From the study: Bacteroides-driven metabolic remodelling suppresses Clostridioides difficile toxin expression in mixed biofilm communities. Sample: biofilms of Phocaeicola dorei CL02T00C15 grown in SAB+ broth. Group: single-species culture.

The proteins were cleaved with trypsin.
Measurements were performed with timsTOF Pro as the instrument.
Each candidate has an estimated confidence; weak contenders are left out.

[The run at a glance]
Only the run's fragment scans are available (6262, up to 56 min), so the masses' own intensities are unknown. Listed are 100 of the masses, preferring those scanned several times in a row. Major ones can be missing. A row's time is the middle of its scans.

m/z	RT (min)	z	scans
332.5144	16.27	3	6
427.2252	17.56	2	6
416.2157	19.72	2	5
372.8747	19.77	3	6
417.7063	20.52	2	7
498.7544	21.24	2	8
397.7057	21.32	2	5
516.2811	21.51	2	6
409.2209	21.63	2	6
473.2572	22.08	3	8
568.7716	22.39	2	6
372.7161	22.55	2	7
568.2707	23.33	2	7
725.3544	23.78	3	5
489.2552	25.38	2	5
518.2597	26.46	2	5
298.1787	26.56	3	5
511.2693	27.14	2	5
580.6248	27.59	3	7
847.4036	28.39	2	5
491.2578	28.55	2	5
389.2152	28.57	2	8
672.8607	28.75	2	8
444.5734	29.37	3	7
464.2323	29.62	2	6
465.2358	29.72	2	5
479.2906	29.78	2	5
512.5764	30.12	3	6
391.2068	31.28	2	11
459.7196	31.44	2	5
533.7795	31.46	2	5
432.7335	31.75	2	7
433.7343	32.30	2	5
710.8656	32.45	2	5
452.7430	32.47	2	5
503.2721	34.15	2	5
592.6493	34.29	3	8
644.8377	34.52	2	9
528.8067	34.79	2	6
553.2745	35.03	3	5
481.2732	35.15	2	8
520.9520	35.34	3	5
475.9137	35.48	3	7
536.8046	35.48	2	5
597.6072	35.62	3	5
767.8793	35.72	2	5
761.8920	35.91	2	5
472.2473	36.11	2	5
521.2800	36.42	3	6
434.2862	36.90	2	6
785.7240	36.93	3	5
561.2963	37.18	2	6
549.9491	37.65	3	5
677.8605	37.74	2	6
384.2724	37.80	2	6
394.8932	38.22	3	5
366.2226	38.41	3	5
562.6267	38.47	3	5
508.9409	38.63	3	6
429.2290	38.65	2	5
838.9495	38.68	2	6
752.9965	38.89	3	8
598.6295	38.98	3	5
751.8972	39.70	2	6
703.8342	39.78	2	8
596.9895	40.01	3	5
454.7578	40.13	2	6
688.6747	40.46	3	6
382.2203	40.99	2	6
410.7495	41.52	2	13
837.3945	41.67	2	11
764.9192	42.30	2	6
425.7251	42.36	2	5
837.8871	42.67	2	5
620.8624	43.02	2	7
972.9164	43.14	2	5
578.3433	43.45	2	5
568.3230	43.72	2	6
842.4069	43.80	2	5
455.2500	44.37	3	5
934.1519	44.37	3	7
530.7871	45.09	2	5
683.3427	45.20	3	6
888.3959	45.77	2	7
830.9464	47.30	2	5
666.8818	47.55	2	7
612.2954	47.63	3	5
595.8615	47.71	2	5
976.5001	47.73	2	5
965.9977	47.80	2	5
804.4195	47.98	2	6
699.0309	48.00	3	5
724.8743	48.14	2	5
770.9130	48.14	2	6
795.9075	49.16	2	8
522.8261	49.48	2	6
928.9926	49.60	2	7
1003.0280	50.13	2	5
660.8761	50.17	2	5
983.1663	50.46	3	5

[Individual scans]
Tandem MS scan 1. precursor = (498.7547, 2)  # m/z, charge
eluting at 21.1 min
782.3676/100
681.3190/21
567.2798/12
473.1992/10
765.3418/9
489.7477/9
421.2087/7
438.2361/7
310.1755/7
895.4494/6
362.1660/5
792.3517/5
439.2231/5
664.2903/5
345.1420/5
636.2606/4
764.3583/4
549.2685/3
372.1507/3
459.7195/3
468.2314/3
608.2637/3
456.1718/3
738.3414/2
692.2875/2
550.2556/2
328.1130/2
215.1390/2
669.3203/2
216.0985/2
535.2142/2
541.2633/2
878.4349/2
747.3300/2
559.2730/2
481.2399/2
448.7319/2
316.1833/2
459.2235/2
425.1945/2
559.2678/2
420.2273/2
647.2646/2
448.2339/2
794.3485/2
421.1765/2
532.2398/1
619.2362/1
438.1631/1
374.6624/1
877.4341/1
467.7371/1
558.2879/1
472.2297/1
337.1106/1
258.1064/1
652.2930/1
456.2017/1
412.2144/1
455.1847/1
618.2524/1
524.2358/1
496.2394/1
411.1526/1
Proposed peptide: TLTNEQYK
Probability: 99%
Alternative assignments: nothing close
From: Uncharacterized protein (CE91St7_28620, A0A076J3A5)
Fragment assignments: 782.3676 y6, 681.3190 y5, 567.2798 y4, 473.1992 int. TNEQ, 765.3418 y6-NH3, 489.7477 p-H2O(2+), 421.2087 y3-NH3, 438.2361 y3, 310.1755 y2, 895.4494 y7, 439.2231 y7-H2O(2+), 664.2903 y5-NH3, 345.1420 int. TNE, 764.3583 y6-H2O, 549.2685 y4-H2O, 372.1507 int. NEQ, 550.2556 y4-NH3, 215.1390 b2, 669.3203 b6-H2O, 216.0985 int. TN, 535.2142 int. NEQY, 541.2633 b5-H2O, 878.4349 y7-NH3, 559.2730 b5, 316.1833 b3, 420.2273 y3-H2O, 448.2339 y7(2+), 877.4341 y7-H2O, 258.1064 int. EQ, 412.2144 b4-H2O

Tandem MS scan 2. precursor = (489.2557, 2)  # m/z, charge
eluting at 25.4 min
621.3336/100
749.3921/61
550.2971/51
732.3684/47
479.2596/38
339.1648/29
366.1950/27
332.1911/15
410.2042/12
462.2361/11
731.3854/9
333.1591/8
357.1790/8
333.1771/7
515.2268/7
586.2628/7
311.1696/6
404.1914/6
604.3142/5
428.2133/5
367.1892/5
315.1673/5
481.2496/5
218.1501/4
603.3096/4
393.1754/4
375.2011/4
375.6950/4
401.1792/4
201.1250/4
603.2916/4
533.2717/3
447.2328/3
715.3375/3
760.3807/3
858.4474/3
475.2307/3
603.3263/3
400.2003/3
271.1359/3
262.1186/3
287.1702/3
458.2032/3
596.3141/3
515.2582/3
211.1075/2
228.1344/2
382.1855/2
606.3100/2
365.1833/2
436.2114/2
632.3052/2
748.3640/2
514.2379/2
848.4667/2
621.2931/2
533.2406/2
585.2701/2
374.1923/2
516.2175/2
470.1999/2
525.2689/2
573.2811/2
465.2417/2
Proposed peptide: EVQAAFNAK
Probability: 99%
Alternative assignments: nothing close
From: Putative beta-lactamase-inhibitor-like PepSY-like domain-containing protein (E1I98_17580, A0A4R4GDZ2)
Fragment assignments: 621.3336 y6, 749.3921 y7, 550.2971 y5, 732.3684 y7-NH3, 479.2596 y4, 339.1648 b3-H2O, 332.1911 y3, 410.2042 b4-H2O, 462.2361 y4-NH3, 357.1790 b3, 311.1696 y6(2+), 404.1914 int. AAFN, 604.3142 y6-NH3, 428.2133 b4, 315.1673 y3-NH3, 481.2496 b5-H2O, 218.1501 y2, 375.2011 y7(2+), 201.1250 a2, 533.2717 y5-NH3, 262.1186 int. FN, 211.1075 b2-H2O, 228.1344 int. VQ, 848.4667 y8

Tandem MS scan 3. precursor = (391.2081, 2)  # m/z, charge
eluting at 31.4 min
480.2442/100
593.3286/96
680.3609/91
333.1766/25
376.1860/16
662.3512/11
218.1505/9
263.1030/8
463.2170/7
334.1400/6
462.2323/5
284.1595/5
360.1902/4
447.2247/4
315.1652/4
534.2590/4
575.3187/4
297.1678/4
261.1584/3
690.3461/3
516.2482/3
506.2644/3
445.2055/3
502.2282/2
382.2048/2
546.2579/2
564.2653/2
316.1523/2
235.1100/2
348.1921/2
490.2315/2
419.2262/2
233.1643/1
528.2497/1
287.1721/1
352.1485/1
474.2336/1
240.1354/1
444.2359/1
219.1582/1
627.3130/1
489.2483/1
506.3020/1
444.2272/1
Proposed peptide: TSIFDAK
Probability: 99%
Alternative assignments: nothing close
From: Glyceraldehyde-3-phosphate dehydrogenase (gap, A0A076J4V9)
Fragment assignments: 480.2442 y4, 593.3286 y5, 680.3609 y6, 333.1766 y3, 376.1860 int. IFD, 662.3512 y6-H2O, 218.1505 y2, 263.1030 int. FD, 463.2170 y4-NH3, 334.1400 int. FDA, 462.2323 y4-H2O, 284.1595 b3-H2O, 447.2247 int. IFDA, 315.1652 y3-H2O, 575.3187 y5-H2O, 297.1678 y5(2+), 261.1584 int. IF, 382.2048 p-H2O(2+), 546.2579 b5-H2O, 564.2653 b5, 316.1523 y3-NH3, 348.1921 int. SIF, 233.1643 int. IF-CO

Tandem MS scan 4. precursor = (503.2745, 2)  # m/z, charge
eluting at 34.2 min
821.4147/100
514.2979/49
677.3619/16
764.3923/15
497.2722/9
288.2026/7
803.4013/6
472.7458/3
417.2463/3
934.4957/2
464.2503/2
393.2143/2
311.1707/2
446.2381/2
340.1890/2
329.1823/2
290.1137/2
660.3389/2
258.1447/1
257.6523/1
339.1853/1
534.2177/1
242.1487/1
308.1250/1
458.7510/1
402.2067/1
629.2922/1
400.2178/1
Proposed peptide: ALGSYPEIR
Probability: 99%
Alternative assignments: nothing close
From: Heme-binding protein (E1I98_05670, A0A4R4H8T5)
Fragment assignments: 821.4147 y7, 514.2979 y4, 677.3619 y5, 764.3923 y6, 497.2722 y4-NH3, 288.2026 y2, 803.4013 y7-H2O, 417.2463 y3, 934.4957 y8, 311.1707 b4-H2O, 340.1890 int. PEI, 329.1823 b4, 290.1137 int. GSY-H2O, 660.3389 y5-NH3, 258.1447 int. LGS, 257.6523 y4(2+), 339.1853 y5(2+), 242.1487 b3, 308.1250 int. GSY, 458.7510 y8-H2O(2+), 402.2067 y7-H2O(2+), 400.2178 y3-NH3

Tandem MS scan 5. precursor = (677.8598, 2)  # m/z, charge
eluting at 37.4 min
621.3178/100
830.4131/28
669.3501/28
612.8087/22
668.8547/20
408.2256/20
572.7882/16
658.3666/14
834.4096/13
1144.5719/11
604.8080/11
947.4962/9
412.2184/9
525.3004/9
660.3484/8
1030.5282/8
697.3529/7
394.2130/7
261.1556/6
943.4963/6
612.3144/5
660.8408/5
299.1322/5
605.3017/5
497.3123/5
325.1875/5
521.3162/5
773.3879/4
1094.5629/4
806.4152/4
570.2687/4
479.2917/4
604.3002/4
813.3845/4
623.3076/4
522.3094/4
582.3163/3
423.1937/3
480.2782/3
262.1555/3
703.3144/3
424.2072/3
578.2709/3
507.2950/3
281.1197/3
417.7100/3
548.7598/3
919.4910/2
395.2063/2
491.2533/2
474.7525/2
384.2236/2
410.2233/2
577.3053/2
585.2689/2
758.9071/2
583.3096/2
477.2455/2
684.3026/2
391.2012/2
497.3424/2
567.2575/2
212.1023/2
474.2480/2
Proposed peptide: LPNSLGDHIFNK
Probability: 99%
Alternative assignments: nothing close
From: DUF4270 domain-containing protein (RVH45_03675, A0AAE4LRG6)
Fragment assignments: 621.3178 y11(2+), 830.4131 y7, 669.3501 p-NH3(2+), 612.8087 y11-NH3(2+), 668.8547 p-H2O(2+), 408.2256 y3, 572.7882 y10(2+), 658.3666 y5, 834.4096 b8, 1144.5719 y10, 604.8080 b11(2+), 947.4962 b9, 412.2184 b4, 525.3004 b5, 1030.5282 y9, 697.3529 b7, 394.2130 b4-H2O, 261.1556 y2, 943.4963 y8, 612.3144 y11-H2O(2+), 299.1322 int. PNS, 325.1875 b3, 521.3162 y4, 773.3879 y6, 1094.5629 b10, 806.4152 a8, 813.3845 y7-NH3, 582.3163 b6, 507.2950 b5-H2O, 417.7100 b8(2+), 474.7525 b9(2+) 13C, 384.2236 a4, 391.2012 y3-NH3, 212.1023 int. PN, 474.2480 b9(2+)

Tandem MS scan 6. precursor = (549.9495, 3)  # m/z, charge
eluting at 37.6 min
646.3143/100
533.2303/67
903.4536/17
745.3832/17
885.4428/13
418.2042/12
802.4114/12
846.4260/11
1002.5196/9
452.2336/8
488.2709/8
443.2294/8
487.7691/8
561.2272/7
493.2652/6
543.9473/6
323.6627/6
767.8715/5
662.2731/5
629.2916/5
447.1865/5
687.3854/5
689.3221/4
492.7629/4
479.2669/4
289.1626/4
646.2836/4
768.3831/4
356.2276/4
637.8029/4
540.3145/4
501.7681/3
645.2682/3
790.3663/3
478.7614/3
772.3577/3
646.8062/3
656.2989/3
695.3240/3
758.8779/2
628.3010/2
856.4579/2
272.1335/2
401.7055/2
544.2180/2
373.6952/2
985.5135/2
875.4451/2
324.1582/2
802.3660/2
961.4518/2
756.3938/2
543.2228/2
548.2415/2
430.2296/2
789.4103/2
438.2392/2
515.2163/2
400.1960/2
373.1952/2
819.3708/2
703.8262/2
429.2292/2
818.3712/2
Proposed peptide: SLNFIEQAVENDLR
Probability: 60%
Alternative assignments: anything else [40%]
From: Glutamine--tRNA ligase (FSA04_07415, A0A5C6KRP1), if the peptide is right
Fragment assignments: 646.3143 y5, 903.4536 b8, 745.3832 y6, 885.4428 b8-H2O, 1002.5196 b9, 543.9473 p-H2O(3+), 323.6627 y5(2+), 629.2916 y5-NH3, 628.3010 y5-H2O, 400.1960 y7-NH3(2+), 373.1952 y6(2+)

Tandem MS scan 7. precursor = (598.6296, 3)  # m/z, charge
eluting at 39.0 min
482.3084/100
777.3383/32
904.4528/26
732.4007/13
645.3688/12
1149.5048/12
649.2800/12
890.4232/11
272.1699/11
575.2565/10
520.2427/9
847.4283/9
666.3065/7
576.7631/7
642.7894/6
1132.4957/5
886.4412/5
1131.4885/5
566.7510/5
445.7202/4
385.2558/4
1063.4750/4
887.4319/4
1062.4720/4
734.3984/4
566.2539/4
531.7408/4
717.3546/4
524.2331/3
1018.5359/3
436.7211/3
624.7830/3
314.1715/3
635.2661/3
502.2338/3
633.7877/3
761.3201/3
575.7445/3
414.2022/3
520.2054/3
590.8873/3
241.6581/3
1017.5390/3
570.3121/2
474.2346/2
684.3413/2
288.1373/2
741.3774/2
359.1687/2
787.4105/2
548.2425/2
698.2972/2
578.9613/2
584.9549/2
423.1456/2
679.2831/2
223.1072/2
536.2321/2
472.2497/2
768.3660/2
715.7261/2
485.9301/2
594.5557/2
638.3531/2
Proposed peptide: KEFDEQLGDSYPIPR
Probability: 99%
Alternative assignments: nothing close
From: SusD/RagB family nutrient-binding outer membrane lipoprotein (CE91St7_06630, A0A0K2HFU7)
Fragment assignments: 482.3084 y4, 777.3383 b6, 904.4528 y8, 732.4007 y6, 645.3688 y5, 1149.5048 b10, 649.2800 b5, 890.4232 b7, 272.1699 y2, 575.2565 b10(2+), 520.2427 b4, 847.4283 y7, 1132.4957 b10-NH3, 886.4412 y8-H2O, 1131.4885 b10-H2O, 566.7510 b10-NH3(2+), 445.7202 b7(2+), 385.2558 y3, 1063.4750 b9 13C, 887.4319 y8-NH3, 1062.4720 b9, 566.2539 b10-H2O(2+), 531.7408 b9(2+), 502.2338 b4-H2O, 520.2054 int. FDEQ, 241.6581 y4(2+), 1017.5390 y9, 474.2346 b8(2+)

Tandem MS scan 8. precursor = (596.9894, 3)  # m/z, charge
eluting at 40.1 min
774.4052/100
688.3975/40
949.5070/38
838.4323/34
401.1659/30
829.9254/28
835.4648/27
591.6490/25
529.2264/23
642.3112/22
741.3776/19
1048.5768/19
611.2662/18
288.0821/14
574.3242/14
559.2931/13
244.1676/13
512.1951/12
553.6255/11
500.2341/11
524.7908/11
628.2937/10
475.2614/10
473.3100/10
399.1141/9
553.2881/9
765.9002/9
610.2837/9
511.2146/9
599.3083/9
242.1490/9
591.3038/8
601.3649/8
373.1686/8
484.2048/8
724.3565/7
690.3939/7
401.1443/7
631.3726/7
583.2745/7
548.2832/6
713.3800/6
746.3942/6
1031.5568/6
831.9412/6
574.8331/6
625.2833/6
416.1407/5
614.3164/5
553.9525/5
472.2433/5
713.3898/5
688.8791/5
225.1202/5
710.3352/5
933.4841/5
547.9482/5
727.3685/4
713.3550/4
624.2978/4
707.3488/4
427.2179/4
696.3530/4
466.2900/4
Proposed peptide: LQGDDLVVNFSQTKPK
Probability: 99%
Alternative assignments: nothing close
From: Beta-D-galactosidase (CE91St7_37280, A0A076IMG5)
Fragment assignments: 774.4052 y14(2+), 688.3975 y6, 949.5070 y8, 838.4323 y15(2+), 401.1659 int. GDDL, 829.9254 y15-NH3(2+), 835.4648 y7, 529.2264 b5, 642.3112 b6, 741.3776 b7, 1048.5768 y9, 288.0821 int. GDD, 574.3242 y10(2+), 559.2931 y15(3+), 244.1676 y2, 512.1951 b5-NH3, 524.7908 y9(2+), 475.2614 y8(2+), 473.3100 y4, 765.9002 y14-NH3(2+), 511.2146 b5-H2O, 242.1490 b2, 591.3038 p-NH3(3+), 601.3649 y5, 724.3565 b7-NH3, 713.3800 a7, 1031.5568 y9-NH3, 625.2833 b6-NH3, 416.1407 int. QGDD, 614.3164 a6, 225.1202 b2-NH3, 624.2978 b6-H2O

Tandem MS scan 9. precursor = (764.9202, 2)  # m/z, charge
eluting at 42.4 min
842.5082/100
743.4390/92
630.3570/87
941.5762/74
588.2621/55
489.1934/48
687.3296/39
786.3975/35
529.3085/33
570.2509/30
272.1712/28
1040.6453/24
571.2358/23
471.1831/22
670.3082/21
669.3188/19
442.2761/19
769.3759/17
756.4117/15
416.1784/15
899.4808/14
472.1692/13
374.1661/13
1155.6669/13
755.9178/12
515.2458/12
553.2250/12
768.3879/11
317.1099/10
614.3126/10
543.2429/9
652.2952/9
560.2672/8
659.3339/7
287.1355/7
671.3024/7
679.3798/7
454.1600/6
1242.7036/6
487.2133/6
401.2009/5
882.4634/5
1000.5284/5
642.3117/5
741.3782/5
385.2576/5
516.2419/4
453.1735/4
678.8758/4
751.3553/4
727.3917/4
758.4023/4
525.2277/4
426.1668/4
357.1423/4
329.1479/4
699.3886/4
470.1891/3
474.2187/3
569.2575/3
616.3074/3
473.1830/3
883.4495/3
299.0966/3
Proposed peptide: TANSDVVVITSGIPR
Probability: 99%
Alternative assignments: nothing close
From: Malate dehydrogenase (mdh, A0A076IW52)
Fragment assignments: 842.5082 y8, 743.4390 y7, 630.3570 y6, 941.5762 y9, 588.2621 b6, 489.1934 b5, 687.3296 b7, 786.3975 b8, 529.3085 y5, 570.2509 b6-H2O, 272.1712 y2, 1040.6453 y10, 571.2358 b6-NH3, 471.1831 b5-H2O, 670.3082 b7-NH3, 669.3188 b7-H2O, 442.2761 y4, 769.3759 b8-NH3, 756.4117 p-NH3(2+), 416.1784 int. NSDV, 899.4808 b9, 472.1692 b5-NH3, 374.1661 b4, 1155.6669 y11, 755.9178 p-H2O(2+), 768.3879 b8-H2O, 317.1099 int. NSD, 560.2672 a6, 659.3339 a7, 287.1355 b3, 679.3798 y13(2+) 13C, 1242.7036 y12, 401.2009 int. SDVV, 882.4634 b9-NH3, 1000.5284 b10, 385.2576 y3, 678.8758 y13(2+), 758.4023 a8, 357.1423 b4-NH3, 299.0966 int. NSD-H2O

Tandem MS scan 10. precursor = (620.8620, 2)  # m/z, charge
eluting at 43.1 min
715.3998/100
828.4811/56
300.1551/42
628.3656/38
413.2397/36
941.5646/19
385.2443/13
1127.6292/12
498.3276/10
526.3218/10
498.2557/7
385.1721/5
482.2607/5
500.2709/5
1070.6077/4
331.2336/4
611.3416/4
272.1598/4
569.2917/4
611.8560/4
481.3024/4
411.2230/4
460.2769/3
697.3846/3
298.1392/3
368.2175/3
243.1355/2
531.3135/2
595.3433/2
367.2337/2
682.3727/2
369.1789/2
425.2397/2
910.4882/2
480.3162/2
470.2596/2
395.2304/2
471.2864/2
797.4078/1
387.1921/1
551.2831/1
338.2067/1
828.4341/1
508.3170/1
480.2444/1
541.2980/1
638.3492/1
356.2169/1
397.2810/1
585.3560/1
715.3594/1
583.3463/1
Proposed peptide: IGELISPAEIAK
Probability: 99%
Alternative assignments: nothing close
From: Uncharacterized protein (F2Y51_23845, A0A6A1I893)
Fragment assignments: 715.3998 y7, 828.4811 y8, 300.1551 b3, 628.3656 y6, 413.2397 b4, 941.5646 y9, 385.2443 a4, 1127.6292 y11, 498.3276 a5, 526.3218 b5, 385.1721 int. SPAE, 482.2607 int. PAEIA, 1070.6077 y10, 331.2336 y3, 611.3416 y6-NH3, 272.1598 a3, 611.8560 p-H2O(2+), 411.2230 int. PAEI, 460.2769 y4, 697.3846 y7-H2O, 298.1392 int. PAE, 243.1355 int. EL, 531.3135 y5, 595.3433 b6-H2O, 910.4882 b9, 395.2304 b4-H2O, 471.2864 y9(2+), 338.2067 int. ELI-H2O, 508.3170 b5-H2O, 356.2169 int. ELI

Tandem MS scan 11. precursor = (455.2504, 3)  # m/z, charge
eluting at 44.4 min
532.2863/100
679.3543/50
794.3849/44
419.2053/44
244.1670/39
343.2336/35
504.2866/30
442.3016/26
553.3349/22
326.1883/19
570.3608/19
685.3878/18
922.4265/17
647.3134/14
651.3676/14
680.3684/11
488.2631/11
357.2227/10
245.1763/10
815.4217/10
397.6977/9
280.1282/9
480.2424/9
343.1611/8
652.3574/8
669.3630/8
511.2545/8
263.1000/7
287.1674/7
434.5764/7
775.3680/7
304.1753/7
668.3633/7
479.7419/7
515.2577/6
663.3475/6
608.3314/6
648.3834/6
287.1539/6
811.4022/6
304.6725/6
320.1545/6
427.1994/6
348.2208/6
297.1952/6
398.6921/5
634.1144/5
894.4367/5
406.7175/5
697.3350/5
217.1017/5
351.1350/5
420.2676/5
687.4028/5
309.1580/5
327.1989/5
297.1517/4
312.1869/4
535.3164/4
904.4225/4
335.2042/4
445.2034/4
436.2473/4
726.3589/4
Proposed peptide: FRDIFDQVVPK
Probability: 99%
Alternative assignments: nothing close
From: NigD-like C-terminal beta sandwich domain-containing protein (CE91St7_28160, A0A076IR86)
Fragment assignments: 532.2863 b4, 679.3543 b5, 794.3849 b6, 419.2053 b3, 244.1670 y2, 343.2336 y3, 442.3016 y4, 553.3349 y5-NH3, 570.3608 y5, 685.3878 y6, 922.4265 b7, 815.4217 y7-NH3, 397.6977 b6(2+), 343.1611 int. DQV, 511.2545 b8(2+), 263.1000 int. FD, 304.1753 b2, 668.3633 y6-NH3, 515.2577 b4-NH3, 287.1539 b2-NH3, 904.4225 b7-H2O

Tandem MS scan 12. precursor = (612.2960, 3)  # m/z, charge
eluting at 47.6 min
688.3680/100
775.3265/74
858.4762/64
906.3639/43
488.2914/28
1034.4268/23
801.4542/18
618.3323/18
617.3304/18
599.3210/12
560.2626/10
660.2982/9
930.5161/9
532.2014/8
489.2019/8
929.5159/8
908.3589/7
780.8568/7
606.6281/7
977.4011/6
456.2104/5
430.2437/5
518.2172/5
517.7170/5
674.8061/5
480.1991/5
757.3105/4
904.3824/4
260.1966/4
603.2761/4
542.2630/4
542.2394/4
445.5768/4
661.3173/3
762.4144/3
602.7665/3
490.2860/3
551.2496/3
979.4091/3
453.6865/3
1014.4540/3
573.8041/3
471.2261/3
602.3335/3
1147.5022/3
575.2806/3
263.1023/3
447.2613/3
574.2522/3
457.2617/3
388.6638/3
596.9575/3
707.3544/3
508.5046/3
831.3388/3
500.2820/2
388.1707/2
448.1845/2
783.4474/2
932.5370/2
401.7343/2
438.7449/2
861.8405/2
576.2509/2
Proposed peptide: KDPDFGDMAGLAEPMLK
Probability: 99%
Alternative assignments: nothing close
From: DUF4925 domain-containing protein (E1I98_18895, A0A1Y4PBX1)
Fragment assignments: 688.3680 y6, 775.3265 b7, 858.4762 y8, 906.3639 b8, 488.2914 y4, 1034.4268 b10, 801.4542 y7, 617.3304 y5, 599.3210 y5-H2O, 660.2982 b6, 532.2014 int. PDFGD, 489.2019 b9(2+), 929.5159 y9, 606.6281 p-NH3(3+), 977.4011 b9, 456.2104 b4, 518.2172 b10(2+) 13C, 517.7170 b10(2+), 480.1991 b9-H2O(2+), 757.3105 b7-H2O, 260.1966 y2, 603.2761 b5, 453.6865 b8(2+), 471.2261 int. EPML, 1147.5022 b11, 575.2806 a5, 263.1023 int. DF, 574.2522 b11(2+), 388.1707 b7(2+), 783.4474 y7-H2O

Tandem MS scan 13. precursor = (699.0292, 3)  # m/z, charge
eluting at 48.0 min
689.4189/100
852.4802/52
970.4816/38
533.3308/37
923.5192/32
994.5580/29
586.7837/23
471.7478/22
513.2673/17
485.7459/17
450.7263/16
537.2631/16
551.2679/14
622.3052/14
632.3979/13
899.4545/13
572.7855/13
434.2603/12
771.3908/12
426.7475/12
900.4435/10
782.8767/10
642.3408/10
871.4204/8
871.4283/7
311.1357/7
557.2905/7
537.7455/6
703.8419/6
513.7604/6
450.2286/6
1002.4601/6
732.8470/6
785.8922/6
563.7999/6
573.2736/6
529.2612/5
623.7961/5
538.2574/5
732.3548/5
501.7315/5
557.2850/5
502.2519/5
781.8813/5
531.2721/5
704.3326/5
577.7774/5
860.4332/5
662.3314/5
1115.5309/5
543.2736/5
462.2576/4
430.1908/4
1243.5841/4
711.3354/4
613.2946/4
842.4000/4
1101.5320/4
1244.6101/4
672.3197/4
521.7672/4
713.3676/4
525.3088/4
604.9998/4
Proposed peptide: VKEGDLEQAMAAYGVVTSVK
Probability: 99%
Alternative assignments: nothing close
From: RNA-binding protein (F2Y51_19880, A0A4Q5HNJ4)
Fragment assignments: 689.4189 y7, 852.4802 y8, 970.4816 b9, 533.3308 y5, 923.5192 y9, 994.5580 y10, 586.7837 b11(2+), 485.7459 b9(2+), 551.2679 b10(2+), 622.3052 b12(2+), 632.3979 y6, 899.4545 b8, 434.2603 y4, 771.3908 b7, 426.7475 y8(2+), 642.3408 b6, 703.8419 b13(2+), 450.2286 b8(2+), 529.2612 b5, 732.3548 b14(2+), 781.8813 b15(2+), 577.7774 b11-H2O(2+), 462.2576 y9(2+), 430.1908 int. KEGD, 1243.5841 b12, 613.2946 b12-H2O(2+), 1101.5320 b10

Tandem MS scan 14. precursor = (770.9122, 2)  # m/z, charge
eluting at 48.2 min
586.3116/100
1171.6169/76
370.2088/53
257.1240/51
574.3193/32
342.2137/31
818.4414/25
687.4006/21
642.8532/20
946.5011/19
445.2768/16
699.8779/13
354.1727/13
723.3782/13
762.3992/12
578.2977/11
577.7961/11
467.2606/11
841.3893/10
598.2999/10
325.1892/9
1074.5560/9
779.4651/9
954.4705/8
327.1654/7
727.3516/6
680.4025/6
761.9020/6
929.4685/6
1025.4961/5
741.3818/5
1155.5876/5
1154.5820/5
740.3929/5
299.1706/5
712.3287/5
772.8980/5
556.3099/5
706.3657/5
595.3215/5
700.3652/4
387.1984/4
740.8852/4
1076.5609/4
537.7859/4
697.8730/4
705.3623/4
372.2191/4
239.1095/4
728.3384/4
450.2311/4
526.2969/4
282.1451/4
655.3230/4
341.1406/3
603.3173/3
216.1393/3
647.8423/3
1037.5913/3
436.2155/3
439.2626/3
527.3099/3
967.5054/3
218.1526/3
Proposed peptide: AANLPQQMIENIAK
Probability: 99%
Alternative assignments: nothing close
From: Elongation factor Ts (tsf, A0A5C6K7X8)
Fragment assignments: 586.3116 y10(2+), 1171.6169 y10, 370.2088 b4, 257.1240 b3, 574.3193 y5, 342.2137 a4, 818.4414 y7, 687.4006 y6, 642.8532 y11(2+), 946.5011 y8, 445.2768 y4, 699.8779 y12(2+), 723.3782 b7, 762.3992 p-NH3(2+), 578.2977 b6-NH3, 577.7961 y10-NH3(2+), 467.2606 b5, 598.2999 int. PQQMI, 325.1892 int. NLP, 1074.5560 y9, 761.9020 p-H2O(2+), 929.4685 y8-NH3, 1155.5876 y10-NH3 13C, 1154.5820 y10-NH3, 299.1706 int. ANL, 556.3099 y5-H2O, 595.3215 b6, 537.7859 y9(2+), 705.3623 b7-H2O, 239.1095 b3-H2O, 450.2311 b5-NH3, 967.5054 b9, 218.1526 y2

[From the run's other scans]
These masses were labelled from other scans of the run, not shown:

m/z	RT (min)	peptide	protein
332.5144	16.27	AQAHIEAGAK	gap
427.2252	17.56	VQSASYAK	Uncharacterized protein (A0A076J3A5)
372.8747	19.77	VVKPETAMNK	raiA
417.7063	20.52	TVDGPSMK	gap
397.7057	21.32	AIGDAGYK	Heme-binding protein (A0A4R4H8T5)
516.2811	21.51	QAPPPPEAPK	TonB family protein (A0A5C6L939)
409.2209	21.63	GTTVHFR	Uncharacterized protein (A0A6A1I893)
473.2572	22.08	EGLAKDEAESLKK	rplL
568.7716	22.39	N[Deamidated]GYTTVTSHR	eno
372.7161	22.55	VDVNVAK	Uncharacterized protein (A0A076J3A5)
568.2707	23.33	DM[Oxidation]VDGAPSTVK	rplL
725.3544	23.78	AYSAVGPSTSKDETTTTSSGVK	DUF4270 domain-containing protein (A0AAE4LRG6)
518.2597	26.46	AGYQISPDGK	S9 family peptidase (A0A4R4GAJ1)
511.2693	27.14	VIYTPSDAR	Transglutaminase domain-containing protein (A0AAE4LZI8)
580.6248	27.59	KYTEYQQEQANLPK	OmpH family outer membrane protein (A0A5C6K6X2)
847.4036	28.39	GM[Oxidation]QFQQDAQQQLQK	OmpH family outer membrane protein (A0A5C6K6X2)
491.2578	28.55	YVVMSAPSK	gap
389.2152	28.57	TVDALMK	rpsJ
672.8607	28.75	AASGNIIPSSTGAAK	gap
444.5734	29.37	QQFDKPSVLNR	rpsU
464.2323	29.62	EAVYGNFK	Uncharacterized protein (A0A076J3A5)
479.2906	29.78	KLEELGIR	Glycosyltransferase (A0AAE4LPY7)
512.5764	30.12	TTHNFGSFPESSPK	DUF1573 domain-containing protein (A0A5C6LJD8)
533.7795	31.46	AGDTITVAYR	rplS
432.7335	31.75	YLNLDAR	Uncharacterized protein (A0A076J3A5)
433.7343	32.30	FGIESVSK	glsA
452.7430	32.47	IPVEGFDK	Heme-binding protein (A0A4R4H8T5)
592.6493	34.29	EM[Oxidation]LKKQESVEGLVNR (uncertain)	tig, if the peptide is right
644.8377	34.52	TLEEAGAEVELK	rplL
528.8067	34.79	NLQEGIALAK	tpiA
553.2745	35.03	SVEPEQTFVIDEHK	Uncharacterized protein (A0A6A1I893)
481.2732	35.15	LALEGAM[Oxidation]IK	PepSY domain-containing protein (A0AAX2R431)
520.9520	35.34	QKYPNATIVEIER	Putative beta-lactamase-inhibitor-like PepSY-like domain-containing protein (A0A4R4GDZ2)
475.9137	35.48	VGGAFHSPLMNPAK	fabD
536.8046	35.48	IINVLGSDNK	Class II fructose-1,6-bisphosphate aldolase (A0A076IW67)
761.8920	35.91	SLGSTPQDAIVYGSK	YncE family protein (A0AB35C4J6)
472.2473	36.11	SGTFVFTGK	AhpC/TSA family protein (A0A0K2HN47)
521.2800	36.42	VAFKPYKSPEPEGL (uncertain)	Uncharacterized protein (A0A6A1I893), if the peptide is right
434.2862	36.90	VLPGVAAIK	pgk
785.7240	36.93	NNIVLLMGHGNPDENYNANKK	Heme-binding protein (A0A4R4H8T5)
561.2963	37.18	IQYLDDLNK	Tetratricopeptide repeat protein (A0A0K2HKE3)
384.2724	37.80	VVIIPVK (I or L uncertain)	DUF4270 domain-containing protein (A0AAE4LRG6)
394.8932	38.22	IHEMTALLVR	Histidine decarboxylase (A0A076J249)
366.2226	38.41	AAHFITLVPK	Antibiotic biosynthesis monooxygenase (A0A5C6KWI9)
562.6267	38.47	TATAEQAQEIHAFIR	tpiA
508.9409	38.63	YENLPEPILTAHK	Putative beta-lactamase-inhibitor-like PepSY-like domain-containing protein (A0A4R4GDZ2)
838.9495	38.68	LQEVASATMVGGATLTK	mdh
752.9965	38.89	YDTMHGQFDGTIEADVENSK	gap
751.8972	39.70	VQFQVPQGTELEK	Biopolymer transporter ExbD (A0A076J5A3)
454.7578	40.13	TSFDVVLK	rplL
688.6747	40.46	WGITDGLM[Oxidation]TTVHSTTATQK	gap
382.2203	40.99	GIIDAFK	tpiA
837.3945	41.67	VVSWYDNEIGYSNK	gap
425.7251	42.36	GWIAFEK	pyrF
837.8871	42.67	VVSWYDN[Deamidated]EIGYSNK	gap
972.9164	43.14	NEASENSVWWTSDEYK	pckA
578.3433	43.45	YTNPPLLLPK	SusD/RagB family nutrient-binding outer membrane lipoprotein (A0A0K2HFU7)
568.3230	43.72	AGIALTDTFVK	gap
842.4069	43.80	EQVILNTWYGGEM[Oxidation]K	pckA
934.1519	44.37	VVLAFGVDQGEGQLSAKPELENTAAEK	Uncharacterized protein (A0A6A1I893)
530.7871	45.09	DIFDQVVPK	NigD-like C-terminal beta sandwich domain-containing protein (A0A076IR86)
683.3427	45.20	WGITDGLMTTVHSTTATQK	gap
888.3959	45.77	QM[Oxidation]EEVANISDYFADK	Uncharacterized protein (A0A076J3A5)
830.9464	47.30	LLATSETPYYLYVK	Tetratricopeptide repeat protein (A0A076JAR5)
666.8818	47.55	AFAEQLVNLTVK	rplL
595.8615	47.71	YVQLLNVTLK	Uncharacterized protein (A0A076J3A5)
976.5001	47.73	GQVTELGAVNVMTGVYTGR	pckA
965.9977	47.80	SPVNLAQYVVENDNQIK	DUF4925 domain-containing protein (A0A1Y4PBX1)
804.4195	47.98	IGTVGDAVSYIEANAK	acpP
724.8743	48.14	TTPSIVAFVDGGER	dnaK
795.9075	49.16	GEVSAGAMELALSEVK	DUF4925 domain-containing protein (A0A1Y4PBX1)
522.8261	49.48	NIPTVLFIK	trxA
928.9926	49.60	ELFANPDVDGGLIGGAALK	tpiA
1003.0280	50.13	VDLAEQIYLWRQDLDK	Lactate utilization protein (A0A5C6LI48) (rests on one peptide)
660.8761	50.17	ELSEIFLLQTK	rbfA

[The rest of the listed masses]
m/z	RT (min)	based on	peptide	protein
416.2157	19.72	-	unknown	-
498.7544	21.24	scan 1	TLTNEQYK	Uncharacterized protein (A0A076J3A5)
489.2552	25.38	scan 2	EVQAAFNAK	Putative beta-lactamase-inhibitor-like PepSY-like domain-containing protein (A0A4R4GDZ2)
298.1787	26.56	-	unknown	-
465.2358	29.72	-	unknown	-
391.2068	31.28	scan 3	TSIFDAK	gap
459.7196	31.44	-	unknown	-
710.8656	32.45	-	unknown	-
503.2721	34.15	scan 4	ALGSYPEIR	Heme-binding protein (A0A4R4H8T5)
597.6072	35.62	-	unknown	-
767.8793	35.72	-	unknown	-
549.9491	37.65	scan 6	SLNFIEQAVENDLR (uncertain)	Glutamine--tRNA ligase (A0A5C6KRP1), if the peptide is right
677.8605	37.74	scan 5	LPNSLGDHIFNK	DUF4270 domain-containing protein (A0AAE4LRG6)
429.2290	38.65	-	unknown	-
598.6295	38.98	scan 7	KEFDEQLGDSYPIPR	SusD/RagB family nutrient-binding outer membrane lipoprotein (A0A0K2HFU7)
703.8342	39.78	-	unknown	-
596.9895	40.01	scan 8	LQGDDLVVNFSQTKPK	Beta-D-galactosidase (A0A076IMG5)
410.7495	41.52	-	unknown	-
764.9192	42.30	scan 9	TANSDVVVITSGIPR	mdh
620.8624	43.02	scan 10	IGELISPAEIAK	Uncharacterized protein (A0A6A1I893)
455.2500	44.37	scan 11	FRDIFDQVVPK	NigD-like C-terminal beta sandwich domain-containing protein (A0A076IR86)
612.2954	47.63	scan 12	KDPDFGDMAGLAEPMLK	DUF4925 domain-containing protein (A0A1Y4PBX1)
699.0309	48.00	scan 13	VKEGDLEQAMAAYGVVTSVK	RNA-binding protein (A0A4Q5HNJ4)
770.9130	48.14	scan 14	AANLPQQMIENIAK	tsf
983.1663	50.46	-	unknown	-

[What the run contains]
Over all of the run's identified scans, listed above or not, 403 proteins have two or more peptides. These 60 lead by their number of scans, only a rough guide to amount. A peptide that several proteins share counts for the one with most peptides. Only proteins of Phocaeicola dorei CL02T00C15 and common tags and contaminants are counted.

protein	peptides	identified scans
Glyceraldehyde-3-phosphate dehydrogenase (gap, A0A076J4V9)	14	134
Uncharacterized protein (CE91St7_28620, A0A076J3A5)	13	92
Phosphoenolpyruvate carboxykinase (ATP) (pckA, A0A5C6KYV7)	25	80
DUF4925 domain-containing protein (E1I98_18895, A0A1Y4PBX1)	16	79
Heme-binding protein (E1I98_05670, A0A4R4H8T5)	18	78
Tetratricopeptide repeat protein (CE91St7_37060, A0A076JAR5)	24	74
DUF4270 domain-containing protein (RVH45_03675, A0AAE4LRG6)	22	72
Chaperone protein DnaK (dnaK, A0A076IPJ1)	23	64
Large ribosomal subunit protein bL12 (rplL, A0A076IUH2)	9	58
Putative beta-lactamase-inhibitor-like PepSY-like domain-containing protein (E1I98_17580, A0A4R4GDZ2)	15	56
Malate dehydrogenase (mdh, A0A076IW52)	11	55
Chaperonin GroEL (groL, A0A076J079)	25	53
SusD/RagB family nutrient-binding outer membrane lipoprotein (CE91St7_06630, A0A0K2HFU7)	25	52
Triosephosphate isomerase (tpiA, A0A5M5ZUY7)	10	50
Class II fructose-1,6-bisphosphate aldolase (CE91St7_19430, A0A076IW67)	13	49
Tetratricopeptide repeat protein (CE91St7_09010, A0AA37KDW6)	19	47
OmpH family outer membrane protein (FSA04_16420, A0A5C6K6X2)	15	47
Tetratricopeptide repeat protein (DWW04_04920, A0A0K2HKE3)	14	46
NigD-like C-terminal beta sandwich domain-containing protein (CE91St7_28160, A0A076IR86)	14	45
Phosphoribosylaminoimidazole-succinocarboxamide synthase (purC, A0A5C6LIW6)	20	40
RagB/SusD family nutrient uptake outer membrane protein (E1I98_22265, A0A4R4GBG2)	19	40
Membrane protein (CE91St7_30020, A0A076IKJ9)	19	39
Phosphoglycerate kinase (pgk, A0A076J553)	15	36
Fumarate hydratase class I (CE91St7_21190, A0A076IRW1)	19	35
Pyrophosphate--fructose 6-phosphate 1-phosphotransferase (pfp, A0AB35C4Z3)	15	35
PCMD domain-containing protein (RVH45_19965, A0AAE4LX53)	13	35
Uncharacterized protein (F2Y51_23845, A0A6A1I893)	8	34
Lipoprotein (E1J06_13170, A0AAX2R576)	16	33
AAA domain-containing protein (CE91St7_36950, A0A076IS36)	16	31
DUF4374 domain-containing protein (QNN11_04195, A0AA95HMH8)	14	31
Glucose-6-phosphate isomerase (pgi, A0AA37KKW3)	14	30
Elongation factor Ts (tsf, A0A5C6K7X8)	11	30
Polyribonucleotide nucleotidyltransferase (pnp, A0AA37KL73)	20	29
Do family serine endopeptidase (QNN11_11035, A0AA95KYA0)	20	29
Elongation factor G (fusA, A0A076IXG3)	18	29
Trigger factor (tig, A0A5C6KD54)	16	28
UDP-glucose 4-epimerase (galE, A0A5C6KWG7)	14	28
AhpC/TSA family protein (CE91St7_38540, A0A0K2HN47)	10	27
DNA-binding response regulator (CE91St7_00160, A0AA37KC78)	10	27
Alkaline phosphatase (CE91St7_17640, A0A076J593)	15	26
YncE family protein (KSU80_04200, A0AB35C4J6)	9	26
RNA polymerase subunit sigma-54 (raiA, A0A076IZ70)	4	26
SusD/RagB family nutrient-binding outer membrane lipoprotein (CE91St7_06680, A0A076IXJ2)	14	25
Phosphate acetyltransferase (pta, A0AAP2H308)	13	25
Elongation factor Tu (tuf, A0A076J1Z5)	14	24
Peptidase S41 (DWW04_19670, A0A076IJ99)	12	24
Phospho-sugar mutase (FSA04_18895, A0A5C6KV42)	16	23
SusD/RagB family nutrient-binding outer membrane lipoprotein (E1J06_18920, A0A4R4HEP0)	15	23
PDZ domain-containing protein (KSU80_03210, A0AB35C295)	14	23
Histidine decarboxylase (CE91St7_03630, A0A076J249)	7	23
Superoxide dismutase (F2Y61_13745, A0A5M5ZWD9)	6	23
M13 family metallopeptidase (QNN11_06735, A0AA95HMT6)	14	22
Aminotransferase (E1I98_19465, A0A0K2HDS4)	13	22
Uncharacterized protein (FSA04_01995, A0A1Y4PU29)	10	21
Heat-shock protein (CE91St7_44130, A0A0K2HQ24)	6	21
Pyruvate:ferredoxin (Flavodoxin) oxidoreductase (nifJ, A0A4R4GGS2)	14	20
6-phosphogluconate dehydrogenase, decarboxylating (gnd, A0A4R4GHJ3)	12	20
Fimbrillin family protein (F2Y51_11580, A0A4Q5I0Q9)	9	20
Chaperone protein HtpG (DWW04_11315, A0A412Z8L3)	14	19
Aspartate--tRNA ligase (aspS, A0A076ITE8)	14	19